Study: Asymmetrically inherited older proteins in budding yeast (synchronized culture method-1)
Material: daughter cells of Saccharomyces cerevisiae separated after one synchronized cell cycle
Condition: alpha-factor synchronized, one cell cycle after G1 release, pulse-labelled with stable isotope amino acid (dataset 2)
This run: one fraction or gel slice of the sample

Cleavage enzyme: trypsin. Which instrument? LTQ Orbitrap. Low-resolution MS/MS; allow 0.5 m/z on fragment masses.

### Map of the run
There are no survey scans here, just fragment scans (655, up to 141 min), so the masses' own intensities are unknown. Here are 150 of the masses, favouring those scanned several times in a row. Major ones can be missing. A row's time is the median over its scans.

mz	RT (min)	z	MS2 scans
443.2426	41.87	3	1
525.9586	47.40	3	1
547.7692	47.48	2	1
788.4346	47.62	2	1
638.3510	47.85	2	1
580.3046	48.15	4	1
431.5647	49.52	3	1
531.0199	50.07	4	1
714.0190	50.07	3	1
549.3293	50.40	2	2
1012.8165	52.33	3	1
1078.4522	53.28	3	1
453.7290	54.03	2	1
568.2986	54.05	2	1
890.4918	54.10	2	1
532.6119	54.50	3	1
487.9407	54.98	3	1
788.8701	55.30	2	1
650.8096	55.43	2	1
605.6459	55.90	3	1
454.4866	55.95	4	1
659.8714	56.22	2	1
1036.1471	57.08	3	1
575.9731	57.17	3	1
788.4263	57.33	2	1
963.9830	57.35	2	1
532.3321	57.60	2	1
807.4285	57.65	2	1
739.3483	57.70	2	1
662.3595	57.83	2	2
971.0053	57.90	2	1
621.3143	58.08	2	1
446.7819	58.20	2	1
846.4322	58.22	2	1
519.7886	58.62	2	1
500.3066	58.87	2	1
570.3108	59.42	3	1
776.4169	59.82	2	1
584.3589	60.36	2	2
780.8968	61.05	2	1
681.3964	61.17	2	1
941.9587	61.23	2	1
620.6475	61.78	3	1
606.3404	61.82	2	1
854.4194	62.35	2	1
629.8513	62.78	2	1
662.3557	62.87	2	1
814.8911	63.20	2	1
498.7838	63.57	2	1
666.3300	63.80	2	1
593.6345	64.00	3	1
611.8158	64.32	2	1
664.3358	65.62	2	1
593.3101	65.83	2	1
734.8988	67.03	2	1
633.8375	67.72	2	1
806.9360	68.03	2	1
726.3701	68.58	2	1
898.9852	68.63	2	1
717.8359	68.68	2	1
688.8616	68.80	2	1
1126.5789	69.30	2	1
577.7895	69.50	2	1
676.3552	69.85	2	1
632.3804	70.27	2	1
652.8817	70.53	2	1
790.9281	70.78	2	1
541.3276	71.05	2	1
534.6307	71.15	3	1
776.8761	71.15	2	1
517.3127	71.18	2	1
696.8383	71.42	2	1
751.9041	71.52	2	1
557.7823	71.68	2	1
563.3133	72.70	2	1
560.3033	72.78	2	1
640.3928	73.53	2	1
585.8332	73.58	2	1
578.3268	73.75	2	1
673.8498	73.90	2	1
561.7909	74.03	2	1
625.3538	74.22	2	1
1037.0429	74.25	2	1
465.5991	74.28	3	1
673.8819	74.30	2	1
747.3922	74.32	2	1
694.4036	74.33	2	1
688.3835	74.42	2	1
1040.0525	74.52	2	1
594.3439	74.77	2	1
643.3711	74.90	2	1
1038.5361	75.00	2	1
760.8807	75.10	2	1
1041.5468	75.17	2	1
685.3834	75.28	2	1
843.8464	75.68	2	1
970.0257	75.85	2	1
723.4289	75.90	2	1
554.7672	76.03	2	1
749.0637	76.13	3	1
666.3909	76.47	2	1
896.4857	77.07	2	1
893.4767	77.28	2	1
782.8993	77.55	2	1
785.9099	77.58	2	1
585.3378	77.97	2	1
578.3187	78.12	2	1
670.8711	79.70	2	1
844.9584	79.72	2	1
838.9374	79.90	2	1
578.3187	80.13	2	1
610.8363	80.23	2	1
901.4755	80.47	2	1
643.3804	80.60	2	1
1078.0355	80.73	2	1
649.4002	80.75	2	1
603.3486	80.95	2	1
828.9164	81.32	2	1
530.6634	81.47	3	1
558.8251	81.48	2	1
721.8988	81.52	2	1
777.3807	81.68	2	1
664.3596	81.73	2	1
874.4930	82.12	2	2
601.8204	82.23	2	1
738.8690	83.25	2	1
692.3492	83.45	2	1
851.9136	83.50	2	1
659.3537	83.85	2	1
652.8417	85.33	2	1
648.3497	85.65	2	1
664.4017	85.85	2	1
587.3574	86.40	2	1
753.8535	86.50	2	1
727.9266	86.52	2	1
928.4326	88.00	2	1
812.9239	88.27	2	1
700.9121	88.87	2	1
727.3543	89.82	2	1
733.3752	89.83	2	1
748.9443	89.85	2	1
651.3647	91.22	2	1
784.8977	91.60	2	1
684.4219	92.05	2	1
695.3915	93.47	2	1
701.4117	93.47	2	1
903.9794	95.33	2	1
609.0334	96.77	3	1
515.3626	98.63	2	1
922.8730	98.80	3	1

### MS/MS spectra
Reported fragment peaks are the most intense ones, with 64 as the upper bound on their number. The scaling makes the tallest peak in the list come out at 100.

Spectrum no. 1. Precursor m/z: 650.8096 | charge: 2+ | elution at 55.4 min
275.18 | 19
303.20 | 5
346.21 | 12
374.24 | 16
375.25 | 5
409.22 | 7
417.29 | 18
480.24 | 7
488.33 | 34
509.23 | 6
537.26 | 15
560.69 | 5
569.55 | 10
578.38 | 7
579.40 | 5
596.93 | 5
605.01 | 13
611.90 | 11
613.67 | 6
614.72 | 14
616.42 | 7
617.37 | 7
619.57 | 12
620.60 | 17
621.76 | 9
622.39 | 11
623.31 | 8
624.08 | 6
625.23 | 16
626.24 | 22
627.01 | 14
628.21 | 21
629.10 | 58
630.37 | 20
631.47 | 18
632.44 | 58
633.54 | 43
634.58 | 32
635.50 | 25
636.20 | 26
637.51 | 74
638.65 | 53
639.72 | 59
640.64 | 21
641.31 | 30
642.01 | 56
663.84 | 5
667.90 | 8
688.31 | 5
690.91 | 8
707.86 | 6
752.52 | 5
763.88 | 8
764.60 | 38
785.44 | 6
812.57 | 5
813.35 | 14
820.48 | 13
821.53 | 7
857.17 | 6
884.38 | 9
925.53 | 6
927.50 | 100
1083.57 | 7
Candidates:
* C[+57.0215]GGVYLYANQR [0.99]
From: Glutamine-dependent NAD(+) synthetase (QNS1, P38795)
Annotated peaks:
  275.18 b_3
  303.20 y_2
  346.21 a_4
  374.24 b_4
  375.25 b_4 isotope
  417.29 y_3
  488.33 y_4
  509.23 a_5
  537.26 b_5
  622.39 a_6
  632.44 b_6-18
  642.01 p-18^2
  764.60 y_6
  785.44 a_7
  813.35 b_7
  884.38 b_8
  927.50 y_7
  1083.57 y_9

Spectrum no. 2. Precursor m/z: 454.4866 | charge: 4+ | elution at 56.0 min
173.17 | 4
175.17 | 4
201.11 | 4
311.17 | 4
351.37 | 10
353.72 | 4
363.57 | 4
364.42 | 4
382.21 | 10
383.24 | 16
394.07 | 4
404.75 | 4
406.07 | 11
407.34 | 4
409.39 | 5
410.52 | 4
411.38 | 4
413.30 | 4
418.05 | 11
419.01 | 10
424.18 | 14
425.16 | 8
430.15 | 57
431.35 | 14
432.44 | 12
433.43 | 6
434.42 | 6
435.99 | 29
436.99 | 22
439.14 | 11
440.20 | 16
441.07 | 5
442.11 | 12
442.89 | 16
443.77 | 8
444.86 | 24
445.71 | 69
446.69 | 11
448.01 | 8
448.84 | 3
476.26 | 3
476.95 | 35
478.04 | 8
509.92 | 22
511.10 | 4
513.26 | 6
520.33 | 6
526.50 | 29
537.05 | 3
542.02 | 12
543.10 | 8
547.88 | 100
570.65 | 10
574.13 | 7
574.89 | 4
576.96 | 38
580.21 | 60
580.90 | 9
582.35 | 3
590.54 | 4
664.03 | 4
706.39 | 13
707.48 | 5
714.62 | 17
Candidates:
* SSNVTFKPPVTHDMVR [0.95]
From: Phosphatidylethanolamine N-methyltransferase (CHO2, P05374)
Annotated peaks:
  351.37 y_9^3
  476.95 y_12^3
  509.92 y_13^3
  526.50 y_9^2
  547.88 y_14^3 or b_15^3
  576.96 y_15^3
  580.21 b_11^2
  590.54 y_10^2
  664.03 y_11^2
  714.62 y_12^2

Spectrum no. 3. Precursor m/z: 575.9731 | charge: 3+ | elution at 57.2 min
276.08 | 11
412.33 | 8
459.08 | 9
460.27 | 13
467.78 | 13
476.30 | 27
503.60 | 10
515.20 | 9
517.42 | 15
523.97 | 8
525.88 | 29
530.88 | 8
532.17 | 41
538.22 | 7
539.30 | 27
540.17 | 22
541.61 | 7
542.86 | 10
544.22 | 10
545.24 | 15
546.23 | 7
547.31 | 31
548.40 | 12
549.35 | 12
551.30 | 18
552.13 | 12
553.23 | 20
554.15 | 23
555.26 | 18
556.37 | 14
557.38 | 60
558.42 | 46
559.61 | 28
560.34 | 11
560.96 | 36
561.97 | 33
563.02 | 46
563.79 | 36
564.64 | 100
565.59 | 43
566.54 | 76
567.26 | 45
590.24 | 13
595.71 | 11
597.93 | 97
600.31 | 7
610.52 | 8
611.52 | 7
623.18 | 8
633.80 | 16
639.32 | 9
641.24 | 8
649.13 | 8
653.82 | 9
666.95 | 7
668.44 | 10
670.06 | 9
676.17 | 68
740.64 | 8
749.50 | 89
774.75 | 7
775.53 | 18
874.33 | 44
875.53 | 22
Candidates:
* NNFRPPPQVESSVVR [0.99]
From: Dimethyladenosine transferase (DIM1, P41819)
Annotated peaks:
  412.33 b_7^2
  460.27 y_4
  476.30 b_8^2
  515.20 b_4-17
  525.88 b_9^2
  532.17 b_4
  538.22 y_14^3
  547.31 y_5
  548.40 y_5 isotope
  549.35 y_10^2
  590.24 b_10^2
  597.93 y_11^2
  633.80 b_11^2
  666.95 y_12-18^2
  668.44 b_12-18^2
  676.17 y_6 or y_12^2
  749.50 y_13^2
  775.53 y_7

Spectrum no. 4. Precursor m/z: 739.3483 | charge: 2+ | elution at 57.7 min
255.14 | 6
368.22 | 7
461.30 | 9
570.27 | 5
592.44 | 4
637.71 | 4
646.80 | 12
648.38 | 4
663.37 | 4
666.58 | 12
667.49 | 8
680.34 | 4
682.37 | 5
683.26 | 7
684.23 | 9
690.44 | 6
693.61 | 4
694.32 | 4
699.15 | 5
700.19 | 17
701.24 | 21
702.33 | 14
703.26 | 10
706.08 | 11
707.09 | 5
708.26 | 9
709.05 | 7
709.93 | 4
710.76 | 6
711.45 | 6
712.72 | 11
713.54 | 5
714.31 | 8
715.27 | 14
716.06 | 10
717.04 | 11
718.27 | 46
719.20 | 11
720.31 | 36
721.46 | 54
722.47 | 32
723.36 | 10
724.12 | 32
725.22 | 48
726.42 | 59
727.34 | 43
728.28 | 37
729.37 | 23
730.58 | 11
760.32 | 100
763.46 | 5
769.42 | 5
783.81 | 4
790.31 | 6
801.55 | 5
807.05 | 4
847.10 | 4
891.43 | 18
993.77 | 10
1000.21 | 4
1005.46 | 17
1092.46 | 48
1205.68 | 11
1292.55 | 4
Candidates:
* NASISNMPAMNTAR [0.99]
From: Suppressor protein MPT5 (MPT5, P39016)
Annotated peaks:
  255.14 b_3-18
  368.22 b_4-18
  461.30 y_4
  570.27 b_6-17
  592.44 y_5
  646.80 y_12^2
  663.37 y_6
  682.37 y_13^2
  701.24 b_7-17
  718.27 b_7
  719.20 b_7 isotope
  760.32 y_7
  891.43 y_8
  1005.46 y_9
  1092.46 y_10
  1205.68 y_11
  1292.55 y_12

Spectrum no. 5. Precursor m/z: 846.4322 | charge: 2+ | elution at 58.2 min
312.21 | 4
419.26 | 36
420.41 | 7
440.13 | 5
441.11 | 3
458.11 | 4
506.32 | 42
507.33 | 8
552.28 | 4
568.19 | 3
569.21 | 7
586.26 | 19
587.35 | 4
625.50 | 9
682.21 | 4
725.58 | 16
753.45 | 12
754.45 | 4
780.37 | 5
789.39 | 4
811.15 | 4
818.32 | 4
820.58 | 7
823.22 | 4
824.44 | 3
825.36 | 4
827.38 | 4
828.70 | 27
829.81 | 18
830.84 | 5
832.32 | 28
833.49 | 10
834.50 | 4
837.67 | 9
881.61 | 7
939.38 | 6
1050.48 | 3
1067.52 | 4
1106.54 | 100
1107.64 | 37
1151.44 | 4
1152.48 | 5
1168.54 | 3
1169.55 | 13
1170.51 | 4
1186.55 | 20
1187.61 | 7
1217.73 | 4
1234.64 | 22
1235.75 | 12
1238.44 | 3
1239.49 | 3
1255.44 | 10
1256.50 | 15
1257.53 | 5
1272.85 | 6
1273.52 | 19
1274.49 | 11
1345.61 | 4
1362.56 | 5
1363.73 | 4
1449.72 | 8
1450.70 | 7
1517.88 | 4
Candidates:
* NQSQQPQQQLSPFR[+6.0201] [0.99]
From: Protein SSD1 (SSD1, P24276)
Annotated peaks:
  312.21 b_3-18
  440.13 b_4-18
  458.11 b_4
  568.19 b_5-18
  569.21 b_5-17
  586.26 b_5
  587.35 b_5 isotope
  625.50 y_5
  725.58 y_12^2
  753.45 y_6
  754.45 y_6 isotope
  789.39 y_13^2
  837.67 p-18^2
  881.61 y_7
  939.38 b_8
  1050.48 b_9-17
  1067.52 b_9
  1106.54 y_9
  1107.64 y_9 isotope
  1217.73 y_10-17
  1234.64 y_10
  1235.75 y_10 isotope
  1345.61 y_11-17
  1449.72 y_12
  1450.70 y_12 isotope

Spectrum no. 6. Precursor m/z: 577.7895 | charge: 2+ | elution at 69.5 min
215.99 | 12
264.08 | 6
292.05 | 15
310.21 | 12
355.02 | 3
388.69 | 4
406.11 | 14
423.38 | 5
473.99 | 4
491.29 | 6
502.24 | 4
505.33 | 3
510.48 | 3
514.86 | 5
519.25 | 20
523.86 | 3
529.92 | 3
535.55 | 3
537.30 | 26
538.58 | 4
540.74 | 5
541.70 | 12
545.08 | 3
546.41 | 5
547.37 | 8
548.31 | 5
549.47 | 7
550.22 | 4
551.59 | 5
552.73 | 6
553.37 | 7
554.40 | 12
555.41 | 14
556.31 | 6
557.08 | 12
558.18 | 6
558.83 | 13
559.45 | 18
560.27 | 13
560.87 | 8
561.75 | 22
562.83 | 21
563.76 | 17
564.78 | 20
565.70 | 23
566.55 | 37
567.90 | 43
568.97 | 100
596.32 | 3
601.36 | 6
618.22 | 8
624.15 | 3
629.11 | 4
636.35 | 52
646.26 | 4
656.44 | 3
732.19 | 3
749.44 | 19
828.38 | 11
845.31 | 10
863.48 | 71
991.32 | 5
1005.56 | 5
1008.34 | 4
Candidates:
* C[+57.0215]MNIVNIYK [0.99]
From: Carbamoyl phosphate synthase arginine-specific large chain (CPA2, P03965)
Annotated peaks:
  264.08 a_2
  292.05 b_2
  310.21 y_2
  406.11 b_3
  423.38 y_3
  502.24 b_4-17
  519.25 b_4
  537.30 y_4
  568.97 p-18^2
  618.22 b_5
  636.35 y_5
  732.19 b_6
  749.44 y_6
  828.38 b_7-17
  845.31 b_7
  863.48 y_7
  1008.34 b_8

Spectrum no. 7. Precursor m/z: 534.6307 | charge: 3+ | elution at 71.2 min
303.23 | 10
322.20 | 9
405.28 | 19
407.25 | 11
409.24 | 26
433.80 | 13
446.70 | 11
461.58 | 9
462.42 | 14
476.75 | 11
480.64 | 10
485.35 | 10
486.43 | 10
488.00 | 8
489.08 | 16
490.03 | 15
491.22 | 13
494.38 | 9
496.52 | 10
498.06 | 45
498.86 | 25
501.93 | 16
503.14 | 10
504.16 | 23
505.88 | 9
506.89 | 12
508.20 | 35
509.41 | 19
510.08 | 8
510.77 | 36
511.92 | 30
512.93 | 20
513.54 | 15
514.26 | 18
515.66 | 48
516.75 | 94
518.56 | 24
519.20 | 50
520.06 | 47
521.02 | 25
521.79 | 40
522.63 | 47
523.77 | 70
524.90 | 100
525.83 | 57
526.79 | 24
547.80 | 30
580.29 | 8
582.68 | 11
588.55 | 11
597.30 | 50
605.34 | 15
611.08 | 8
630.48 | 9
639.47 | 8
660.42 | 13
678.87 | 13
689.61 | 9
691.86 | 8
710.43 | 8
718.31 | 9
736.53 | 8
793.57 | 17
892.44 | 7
Candidates:
* NRPTLQVGDLVYAR [0.99]
From: Exosome complex component RRP40 (RRP40, Q08285)
Annotated peaks:
  405.28 b_7^2
  409.24 y_3
  433.80 b_8^2
  446.70 y_8^2
  508.20 y_4
  510.77 y_9^2
  547.80 b_10^2
  597.30 b_11^2
  678.87 b_12^2
  710.43 b_6
  736.53 y_6
  793.57 y_7
  892.44 y_8

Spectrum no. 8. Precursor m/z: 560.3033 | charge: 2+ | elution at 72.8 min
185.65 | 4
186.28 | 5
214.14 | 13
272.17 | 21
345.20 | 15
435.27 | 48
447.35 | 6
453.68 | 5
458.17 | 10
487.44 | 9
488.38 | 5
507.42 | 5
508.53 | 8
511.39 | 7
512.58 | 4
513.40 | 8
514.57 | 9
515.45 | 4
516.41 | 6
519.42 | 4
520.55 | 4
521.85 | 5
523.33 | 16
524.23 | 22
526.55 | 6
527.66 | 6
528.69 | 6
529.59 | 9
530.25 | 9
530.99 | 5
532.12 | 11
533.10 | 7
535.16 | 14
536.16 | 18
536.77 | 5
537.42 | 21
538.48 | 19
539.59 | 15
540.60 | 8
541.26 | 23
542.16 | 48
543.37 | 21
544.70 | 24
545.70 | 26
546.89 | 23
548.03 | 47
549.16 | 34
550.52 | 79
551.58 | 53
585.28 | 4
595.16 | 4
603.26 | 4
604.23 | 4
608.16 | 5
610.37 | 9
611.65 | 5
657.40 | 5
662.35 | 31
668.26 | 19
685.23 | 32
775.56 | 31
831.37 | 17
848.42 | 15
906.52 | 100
Candidates:
* NVMLNIYPR [0.99]
From: Exosome complex component SKI6 (SKI6, P46948)
Annotated peaks:
  214.14 b_2
  272.17 y_2
  345.20 b_3
  435.27 y_3
  458.17 b_4
  657.40 a_6
  662.35 y_5
  668.26 b_6-17
  685.23 b_6
  775.56 y_6
  831.37 b_7-17
  848.42 b_7
  906.52 y_7

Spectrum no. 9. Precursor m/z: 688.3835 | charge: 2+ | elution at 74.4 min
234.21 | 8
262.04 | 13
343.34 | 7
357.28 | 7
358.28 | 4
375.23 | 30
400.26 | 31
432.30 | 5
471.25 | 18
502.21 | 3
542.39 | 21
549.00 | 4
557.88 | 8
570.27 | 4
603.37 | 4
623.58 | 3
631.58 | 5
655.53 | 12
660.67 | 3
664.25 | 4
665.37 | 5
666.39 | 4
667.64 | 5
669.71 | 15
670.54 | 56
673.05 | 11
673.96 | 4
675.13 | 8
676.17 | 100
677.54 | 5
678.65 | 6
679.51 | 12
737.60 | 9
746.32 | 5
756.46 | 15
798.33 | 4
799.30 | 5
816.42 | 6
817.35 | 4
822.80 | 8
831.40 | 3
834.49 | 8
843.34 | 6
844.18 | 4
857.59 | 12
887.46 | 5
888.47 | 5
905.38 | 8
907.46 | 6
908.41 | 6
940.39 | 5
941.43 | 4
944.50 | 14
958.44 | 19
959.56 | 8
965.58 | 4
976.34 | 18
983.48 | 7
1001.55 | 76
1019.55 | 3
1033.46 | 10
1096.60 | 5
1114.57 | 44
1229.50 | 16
Candidates:
* NFLGSTTLAAGPVK [0.99]
From: D-arabinono-1,4-lactone oxidase (ALO1, P54783)
Annotated peaks:
  234.21 a_2
  262.04 b_2
  343.34 y_3
  357.28 b_3-18
  375.23 b_3
  400.26 y_4
  432.30 b_4
  471.25 y_5
  502.21 b_5-17
  542.39 y_6
  557.88 y_12^2
  603.37 b_6-17
  631.58 y_13^2
  655.53 y_7
  679.51 p-18^2
  756.46 y_8
  816.42 b_8-18
  834.49 b_8
  857.59 y_9
  887.46 b_9-18
  888.47 b_9-17
  905.38 b_9
  944.50 y_10
  958.44 b_10-18
  976.34 b_10
  983.48 y_11-18
  1001.55 y_11
  1033.46 b_11
  1096.60 y_12-18
  1114.57 y_12
  1229.50 b_13

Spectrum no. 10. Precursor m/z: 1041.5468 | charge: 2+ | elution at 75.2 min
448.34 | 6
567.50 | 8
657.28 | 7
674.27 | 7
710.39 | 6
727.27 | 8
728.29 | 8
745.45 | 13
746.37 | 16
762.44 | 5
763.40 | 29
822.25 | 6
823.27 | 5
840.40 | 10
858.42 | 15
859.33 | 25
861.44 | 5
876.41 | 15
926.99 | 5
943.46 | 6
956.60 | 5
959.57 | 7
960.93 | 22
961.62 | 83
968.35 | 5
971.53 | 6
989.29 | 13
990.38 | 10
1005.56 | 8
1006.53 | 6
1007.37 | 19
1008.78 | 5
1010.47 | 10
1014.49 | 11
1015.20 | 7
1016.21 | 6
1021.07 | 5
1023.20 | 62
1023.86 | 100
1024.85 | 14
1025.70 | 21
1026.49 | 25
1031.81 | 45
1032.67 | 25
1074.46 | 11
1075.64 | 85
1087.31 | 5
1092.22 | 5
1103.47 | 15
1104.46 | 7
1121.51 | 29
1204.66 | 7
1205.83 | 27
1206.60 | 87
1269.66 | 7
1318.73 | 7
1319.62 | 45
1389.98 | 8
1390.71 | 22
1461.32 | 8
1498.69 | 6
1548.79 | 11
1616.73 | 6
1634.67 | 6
Candidates:
* QGSSSSSAAIMNPTPVLTVTK[+6.0201] [0.90]
From: Serine/threonine-protein phosphatase 2A 56 kDa regulatory subunit delta isoform (RTS1, P38903)
Annotated peaks:
  567.50 y_5
  674.27 b_8-18
  745.45 b_9-18 or y_7-18
  746.37 b_9-17
  763.40 y_7 or b_9
  858.42 b_10-18
  859.33 b_10-17
  876.41 b_10
  943.46 y_9-18
  961.62 y_9
  989.29 b_11-18
  1007.37 b_11
  1075.64 y_10
  1103.47 b_12-18
  1121.51 b_12
  1206.60 y_11
  1319.62 y_12 or b_14
  1390.71 y_13
  1498.69 b_16-17
  1548.79 y_15

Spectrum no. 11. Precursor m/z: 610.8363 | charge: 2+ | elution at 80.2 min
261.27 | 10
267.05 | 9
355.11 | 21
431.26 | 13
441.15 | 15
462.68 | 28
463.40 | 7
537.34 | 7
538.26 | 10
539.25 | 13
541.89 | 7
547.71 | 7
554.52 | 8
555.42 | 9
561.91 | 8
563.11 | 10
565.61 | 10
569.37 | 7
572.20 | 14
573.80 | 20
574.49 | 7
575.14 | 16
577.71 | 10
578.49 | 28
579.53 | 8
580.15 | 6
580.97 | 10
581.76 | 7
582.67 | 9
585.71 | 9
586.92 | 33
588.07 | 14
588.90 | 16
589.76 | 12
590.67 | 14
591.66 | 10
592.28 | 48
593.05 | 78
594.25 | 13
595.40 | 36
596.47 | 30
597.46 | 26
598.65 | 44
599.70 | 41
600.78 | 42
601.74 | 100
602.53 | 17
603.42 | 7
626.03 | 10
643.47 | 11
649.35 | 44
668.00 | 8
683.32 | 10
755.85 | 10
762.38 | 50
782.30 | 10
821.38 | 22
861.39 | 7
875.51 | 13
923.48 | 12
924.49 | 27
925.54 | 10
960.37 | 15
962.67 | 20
Candidates:
* NGSSIIAFAVGGK [0.99]
From: Aspartyl aminopeptidase 4 (APE4, P38821)
Annotated peaks:
  261.27 y_3
  431.26 y_5
  441.15 b_5-18
  572.20 b_6
  578.49 y_6
  579.53 y_6 isotope
  601.74 p-18^2
  643.47 b_7
  649.35 y_7
  762.38 y_8
  861.39 b_9
  875.51 y_9
  960.37 b_10
  962.67 y_10

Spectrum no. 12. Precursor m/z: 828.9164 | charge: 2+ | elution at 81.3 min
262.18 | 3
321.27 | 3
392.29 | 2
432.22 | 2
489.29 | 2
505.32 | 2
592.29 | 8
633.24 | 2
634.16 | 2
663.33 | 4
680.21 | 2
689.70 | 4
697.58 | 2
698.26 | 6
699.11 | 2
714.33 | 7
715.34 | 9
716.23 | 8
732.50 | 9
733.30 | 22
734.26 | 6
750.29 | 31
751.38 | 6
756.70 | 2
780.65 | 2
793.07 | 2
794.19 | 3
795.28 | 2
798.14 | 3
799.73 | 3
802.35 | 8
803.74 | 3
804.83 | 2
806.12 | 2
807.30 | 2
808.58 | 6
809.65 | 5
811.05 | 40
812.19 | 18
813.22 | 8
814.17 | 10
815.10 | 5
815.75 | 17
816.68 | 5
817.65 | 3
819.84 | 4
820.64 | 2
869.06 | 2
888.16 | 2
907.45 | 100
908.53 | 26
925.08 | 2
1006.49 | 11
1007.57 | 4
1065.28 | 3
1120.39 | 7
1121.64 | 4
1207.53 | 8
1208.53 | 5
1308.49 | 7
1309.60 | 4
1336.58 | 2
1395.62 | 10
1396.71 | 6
Candidates:
* NFSTSNVPFASIASSK [0.99]
From: Enhancer of polycomb-like protein 1 (EPL1, P43572)
Annotated peaks:
  262.18 b_2
  392.29 y_4
  432.22 b_4-18
  505.32 y_5
  592.29 y_6
  633.24 b_6-18
  634.16 b_6-17
  663.33 y_7
  698.26 y_14^2
  733.30 b_7-17
  734.26 b_7-17 isotope
  750.29 b_7
  751.38 b_7 isotope
  819.84 p-18^2
  907.45 y_9
  908.53 y_9 isotope
  1006.49 y_10
  1007.57 y_10 isotope
  1065.28 b_10
  1207.53 y_12
  1208.53 y_12 isotope
  1336.58 b_13
  1395.62 y_14
  1396.71 y_14 isotope

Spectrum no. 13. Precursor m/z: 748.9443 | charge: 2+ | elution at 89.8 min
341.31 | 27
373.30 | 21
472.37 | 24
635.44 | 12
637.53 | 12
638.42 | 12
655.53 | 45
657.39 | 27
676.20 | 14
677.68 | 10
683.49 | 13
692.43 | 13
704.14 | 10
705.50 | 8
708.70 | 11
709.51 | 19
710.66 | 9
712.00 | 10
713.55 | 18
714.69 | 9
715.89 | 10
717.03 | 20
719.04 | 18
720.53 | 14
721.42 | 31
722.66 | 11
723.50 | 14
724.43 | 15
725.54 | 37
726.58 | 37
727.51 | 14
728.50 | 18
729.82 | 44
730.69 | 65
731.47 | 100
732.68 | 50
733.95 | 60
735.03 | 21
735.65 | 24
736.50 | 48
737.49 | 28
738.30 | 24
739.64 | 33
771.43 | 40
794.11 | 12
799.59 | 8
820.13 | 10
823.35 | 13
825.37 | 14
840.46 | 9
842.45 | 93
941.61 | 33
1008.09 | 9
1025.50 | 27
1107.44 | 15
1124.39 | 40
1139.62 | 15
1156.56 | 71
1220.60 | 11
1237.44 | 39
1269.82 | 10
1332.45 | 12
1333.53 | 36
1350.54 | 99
Candidates:
* NLISQVANGQVLIK [0.99]
From: Dolichyl-diphosphooligosaccharide--protein glycosyltransferase subunit 1 (OST1, P41543)
Annotated peaks:
  341.31 b_3
  373.30 y_3
  472.37 y_4
  635.44 y_12^2
  638.42 b_6-17
  655.53 b_6
  657.39 y_6
  739.64 p-18^2
  771.43 y_7
  823.35 b_8-17
  825.37 y_8-17
  840.46 b_8
  842.45 y_8
  941.61 y_9
  1025.50 b_10
  1124.39 b_11
  1139.62 y_11-17
  1156.56 y_11
  1220.60 b_12-17
  1237.44 b_12
  1269.82 y_12
  1350.54 b_13

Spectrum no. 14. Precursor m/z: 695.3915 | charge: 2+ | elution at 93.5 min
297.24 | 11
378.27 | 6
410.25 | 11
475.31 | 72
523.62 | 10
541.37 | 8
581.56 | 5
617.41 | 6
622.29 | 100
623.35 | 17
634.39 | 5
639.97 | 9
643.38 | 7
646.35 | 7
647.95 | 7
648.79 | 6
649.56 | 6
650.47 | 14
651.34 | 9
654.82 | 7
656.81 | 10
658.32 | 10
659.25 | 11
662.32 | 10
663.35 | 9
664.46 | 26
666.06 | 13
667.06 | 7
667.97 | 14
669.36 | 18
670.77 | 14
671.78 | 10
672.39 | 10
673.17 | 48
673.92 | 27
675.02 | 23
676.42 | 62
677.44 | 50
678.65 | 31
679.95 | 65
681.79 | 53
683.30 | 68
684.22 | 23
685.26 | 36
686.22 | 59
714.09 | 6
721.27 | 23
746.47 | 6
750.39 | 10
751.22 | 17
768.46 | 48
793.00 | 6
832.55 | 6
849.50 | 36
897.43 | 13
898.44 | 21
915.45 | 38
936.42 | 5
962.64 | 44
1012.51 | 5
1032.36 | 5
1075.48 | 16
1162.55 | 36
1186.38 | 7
Candidates:
* NLSILQVFPSSGK [0.99]
From: PAN2-PAN3 deadenylation complex subunit PAN3 (PAN3, P36102)
Annotated peaks:
  297.24 b_3-18
  378.27 y_4
  410.25 b_4-18
  475.31 y_5
  541.37 b_5
  622.29 y_6
  623.35 y_6 isotope
  669.36 b_6
  686.22 p-18^2
  721.27 y_7
  750.39 b_7-18
  768.46 b_7
  832.55 y_8-17
  849.50 y_8
  897.43 b_8-18
  898.44 b_8-17
  915.45 b_8
  962.64 y_9
  1012.51 b_9
  1075.48 y_10
  1162.55 y_11

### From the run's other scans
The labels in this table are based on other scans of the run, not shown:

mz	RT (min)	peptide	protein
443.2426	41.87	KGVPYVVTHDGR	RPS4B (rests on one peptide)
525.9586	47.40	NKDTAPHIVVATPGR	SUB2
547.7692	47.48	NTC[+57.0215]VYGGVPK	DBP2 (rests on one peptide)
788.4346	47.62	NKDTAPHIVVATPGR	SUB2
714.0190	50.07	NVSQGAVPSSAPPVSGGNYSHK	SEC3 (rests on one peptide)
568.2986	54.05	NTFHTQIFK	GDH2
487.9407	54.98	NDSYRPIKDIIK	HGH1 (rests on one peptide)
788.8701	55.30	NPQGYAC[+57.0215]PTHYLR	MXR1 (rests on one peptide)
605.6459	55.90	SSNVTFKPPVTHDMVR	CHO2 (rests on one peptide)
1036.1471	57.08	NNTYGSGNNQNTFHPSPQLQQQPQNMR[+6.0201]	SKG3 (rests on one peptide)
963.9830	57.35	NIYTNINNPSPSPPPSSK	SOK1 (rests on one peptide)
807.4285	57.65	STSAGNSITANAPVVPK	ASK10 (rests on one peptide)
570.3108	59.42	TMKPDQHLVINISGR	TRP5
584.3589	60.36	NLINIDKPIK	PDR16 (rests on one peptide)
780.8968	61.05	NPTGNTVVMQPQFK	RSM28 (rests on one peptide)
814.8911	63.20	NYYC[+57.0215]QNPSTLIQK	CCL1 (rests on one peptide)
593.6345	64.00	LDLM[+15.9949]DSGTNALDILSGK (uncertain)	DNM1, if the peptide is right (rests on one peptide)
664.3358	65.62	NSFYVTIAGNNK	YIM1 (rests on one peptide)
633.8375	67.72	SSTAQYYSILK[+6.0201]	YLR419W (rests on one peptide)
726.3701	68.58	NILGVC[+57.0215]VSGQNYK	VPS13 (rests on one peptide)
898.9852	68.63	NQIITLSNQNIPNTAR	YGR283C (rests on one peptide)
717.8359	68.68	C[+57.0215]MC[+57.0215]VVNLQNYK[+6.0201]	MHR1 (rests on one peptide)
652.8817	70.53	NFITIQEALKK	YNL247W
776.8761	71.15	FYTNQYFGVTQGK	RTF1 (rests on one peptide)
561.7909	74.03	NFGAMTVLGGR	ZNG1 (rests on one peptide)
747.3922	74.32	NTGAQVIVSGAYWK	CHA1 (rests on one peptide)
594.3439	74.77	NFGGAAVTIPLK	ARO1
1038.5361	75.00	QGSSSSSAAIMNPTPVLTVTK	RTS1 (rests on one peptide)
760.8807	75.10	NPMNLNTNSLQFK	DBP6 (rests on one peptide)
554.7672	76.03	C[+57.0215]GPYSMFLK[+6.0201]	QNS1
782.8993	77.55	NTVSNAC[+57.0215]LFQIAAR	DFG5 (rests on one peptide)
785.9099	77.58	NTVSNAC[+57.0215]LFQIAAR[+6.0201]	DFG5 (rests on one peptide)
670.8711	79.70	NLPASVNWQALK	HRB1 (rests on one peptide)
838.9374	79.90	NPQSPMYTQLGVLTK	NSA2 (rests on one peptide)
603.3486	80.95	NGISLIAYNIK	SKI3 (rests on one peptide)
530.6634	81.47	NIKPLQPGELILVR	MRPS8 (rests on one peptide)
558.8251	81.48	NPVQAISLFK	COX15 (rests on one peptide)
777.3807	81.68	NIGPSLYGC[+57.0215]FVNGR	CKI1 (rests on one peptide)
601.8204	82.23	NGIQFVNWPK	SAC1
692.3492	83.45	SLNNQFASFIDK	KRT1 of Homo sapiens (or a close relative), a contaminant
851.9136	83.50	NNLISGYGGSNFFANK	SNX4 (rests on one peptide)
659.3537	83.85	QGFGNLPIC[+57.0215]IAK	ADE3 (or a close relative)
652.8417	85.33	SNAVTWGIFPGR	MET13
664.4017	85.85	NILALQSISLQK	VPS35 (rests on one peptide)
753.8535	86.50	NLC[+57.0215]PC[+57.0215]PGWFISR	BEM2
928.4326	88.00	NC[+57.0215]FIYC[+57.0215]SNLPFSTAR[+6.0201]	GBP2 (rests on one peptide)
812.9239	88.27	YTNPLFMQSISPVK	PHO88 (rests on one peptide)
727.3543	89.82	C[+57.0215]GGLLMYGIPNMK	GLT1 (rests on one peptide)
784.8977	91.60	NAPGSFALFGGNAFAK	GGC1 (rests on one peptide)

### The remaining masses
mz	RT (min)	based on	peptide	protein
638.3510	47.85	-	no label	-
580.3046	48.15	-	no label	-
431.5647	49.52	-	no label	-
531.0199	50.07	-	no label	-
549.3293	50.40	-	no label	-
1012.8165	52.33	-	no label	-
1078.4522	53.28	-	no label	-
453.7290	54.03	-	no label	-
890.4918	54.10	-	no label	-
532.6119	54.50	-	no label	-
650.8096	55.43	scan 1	C[+57.0215]GGVYLYANQR	QNS1
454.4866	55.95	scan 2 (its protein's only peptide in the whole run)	SSNVTFKPPVTHDMVR	CHO2 (rests on one peptide)
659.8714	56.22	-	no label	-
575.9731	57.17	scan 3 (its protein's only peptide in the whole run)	NNFRPPPQVESSVVR	DIM1 (rests on one peptide)
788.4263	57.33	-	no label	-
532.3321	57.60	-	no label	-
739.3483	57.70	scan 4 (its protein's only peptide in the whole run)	NASISNMPAMNTAR	MPT5 (rests on one peptide)
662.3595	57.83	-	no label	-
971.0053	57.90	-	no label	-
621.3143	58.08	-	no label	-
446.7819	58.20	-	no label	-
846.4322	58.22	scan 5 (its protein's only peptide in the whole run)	NQSQQPQQQLSPFR[+6.0201]	SSD1 (rests on one peptide)
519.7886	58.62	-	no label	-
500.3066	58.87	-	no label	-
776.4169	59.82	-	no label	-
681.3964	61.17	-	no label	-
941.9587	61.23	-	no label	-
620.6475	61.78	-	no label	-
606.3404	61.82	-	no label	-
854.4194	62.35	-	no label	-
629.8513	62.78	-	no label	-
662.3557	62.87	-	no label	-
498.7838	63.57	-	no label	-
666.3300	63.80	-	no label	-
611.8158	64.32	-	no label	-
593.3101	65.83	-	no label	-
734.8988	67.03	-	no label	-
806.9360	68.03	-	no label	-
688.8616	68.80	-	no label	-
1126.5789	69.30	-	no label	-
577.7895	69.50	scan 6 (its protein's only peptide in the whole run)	C[+57.0215]MNIVNIYK	CPA2 (rests on one peptide)
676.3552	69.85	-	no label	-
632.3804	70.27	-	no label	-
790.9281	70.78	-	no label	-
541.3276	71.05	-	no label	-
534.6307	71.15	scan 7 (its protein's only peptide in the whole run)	NRPTLQVGDLVYAR	RRP40 (rests on one peptide)
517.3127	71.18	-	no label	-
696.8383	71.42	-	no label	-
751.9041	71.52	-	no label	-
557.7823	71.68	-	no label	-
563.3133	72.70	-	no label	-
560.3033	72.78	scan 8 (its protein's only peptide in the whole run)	NVMLNIYPR	SKI6 (rests on one peptide)
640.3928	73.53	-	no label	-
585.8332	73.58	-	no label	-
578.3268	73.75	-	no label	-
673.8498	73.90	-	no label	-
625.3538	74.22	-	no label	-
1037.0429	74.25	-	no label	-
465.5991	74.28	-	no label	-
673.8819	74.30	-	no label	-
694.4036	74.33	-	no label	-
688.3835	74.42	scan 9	NFLGSTTLAAGPVK	ALO1
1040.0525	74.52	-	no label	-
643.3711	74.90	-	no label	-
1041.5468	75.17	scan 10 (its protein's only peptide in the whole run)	QGSSSSSAAIMNPTPVLTVTK[+6.0201]	RTS1 (rests on one peptide)
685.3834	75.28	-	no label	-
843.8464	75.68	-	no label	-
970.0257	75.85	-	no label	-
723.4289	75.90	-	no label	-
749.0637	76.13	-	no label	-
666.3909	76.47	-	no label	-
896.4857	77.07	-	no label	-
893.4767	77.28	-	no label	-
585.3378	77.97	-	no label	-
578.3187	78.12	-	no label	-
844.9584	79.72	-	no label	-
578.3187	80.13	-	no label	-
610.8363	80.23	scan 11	NGSSIIAFAVGGK	APE4
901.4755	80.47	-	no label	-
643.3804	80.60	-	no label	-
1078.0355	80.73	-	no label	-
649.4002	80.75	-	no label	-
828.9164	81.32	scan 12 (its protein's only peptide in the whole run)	NFSTSNVPFASIASSK	EPL1 (rests on one peptide)
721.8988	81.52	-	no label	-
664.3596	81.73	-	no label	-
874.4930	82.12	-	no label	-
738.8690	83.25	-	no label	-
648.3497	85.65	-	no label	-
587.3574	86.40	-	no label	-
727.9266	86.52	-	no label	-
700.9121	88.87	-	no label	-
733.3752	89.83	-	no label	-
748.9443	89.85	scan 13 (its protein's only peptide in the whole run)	NLISQVANGQVLIK	OST1 (rests on one peptide)
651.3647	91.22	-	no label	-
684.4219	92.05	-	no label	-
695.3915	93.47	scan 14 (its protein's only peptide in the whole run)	NLSILQVFPSSGK	PAN3 (rests on one peptide)
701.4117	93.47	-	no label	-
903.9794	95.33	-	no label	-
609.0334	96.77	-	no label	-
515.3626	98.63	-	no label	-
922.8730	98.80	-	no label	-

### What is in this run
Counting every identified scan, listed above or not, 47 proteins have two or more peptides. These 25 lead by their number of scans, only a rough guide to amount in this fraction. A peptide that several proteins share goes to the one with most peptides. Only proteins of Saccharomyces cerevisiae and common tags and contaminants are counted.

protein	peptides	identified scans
Pyruvate decarboxylase isozyme 1 (PDC1, P06169)	5	7
Polyadenylate-binding protein, cytoplasmic and nuclear (PAB1, P04147)	2	5
Pentafunctional AROM polypeptide (ARO1, P08566)	3	4
Cysteine--tRNA ligase (YNL247W, P53852)	3	4
Pyruvate kinase 1 (CDC19, P00549)	3	4
Non-selective voltage-gated ion channel 1 (POR1, P04840)	3	4
Nucleoporin NUP2 (NUP2, P32499)	3	4
C-1-tetrahydrofolate synthase, cytoplasmic (ADE3, P07245)	3	3
Fatty acid synthase subunit beta (FAS1, P07149)	3	3
Eukaryotic translation initiation factor 3 subunit A (RPG1, P38249)	2	3
Large ribosomal subunit protein uL4A (RPL4A, P10664)	2	3
Small ribosomal subunit protein uS17A (RPS11A, P0CX47)	2	3
ATP-dependent RNA helicase SUB2 (SUB2, Q07478)	2	3
Asparagine--tRNA ligase, cytoplasmic (DED81, P38707)	2	3
5-methyltetrahydropteroyltriglutamate--homocysteine methyltransferase (MET6, P05694)	2	3
Bifunctional purine biosynthetic protein ADE5,7 (ADE57, P07244)	2	3
Nucleoside diphosphate kinase (YNK1, P36010)	2	2
Phosphatidylinositol-3-phosphatase SAC1 (SAC1, P32368)	2	2
Protein SMY2 (SMY2, P32909)	2	2
Tryptophan--tRNA ligase, cytoplasmic (WRS1, Q12109)	2	2
DnaJ-like chaperone JEM1 (JEM1, P40358)	2	2
Chromatin structure-remodeling complex subunit RSC2 (RSC2, Q06488)	2	2
Transcriptional modulator WTM1 (WTM1, Q12363)	2	2
D-arabinono-1,4-lactone oxidase (ALO1, P54783)	2	2
EH domain-containing and endocytosis protein 1 (EDE1, P34216)	2	2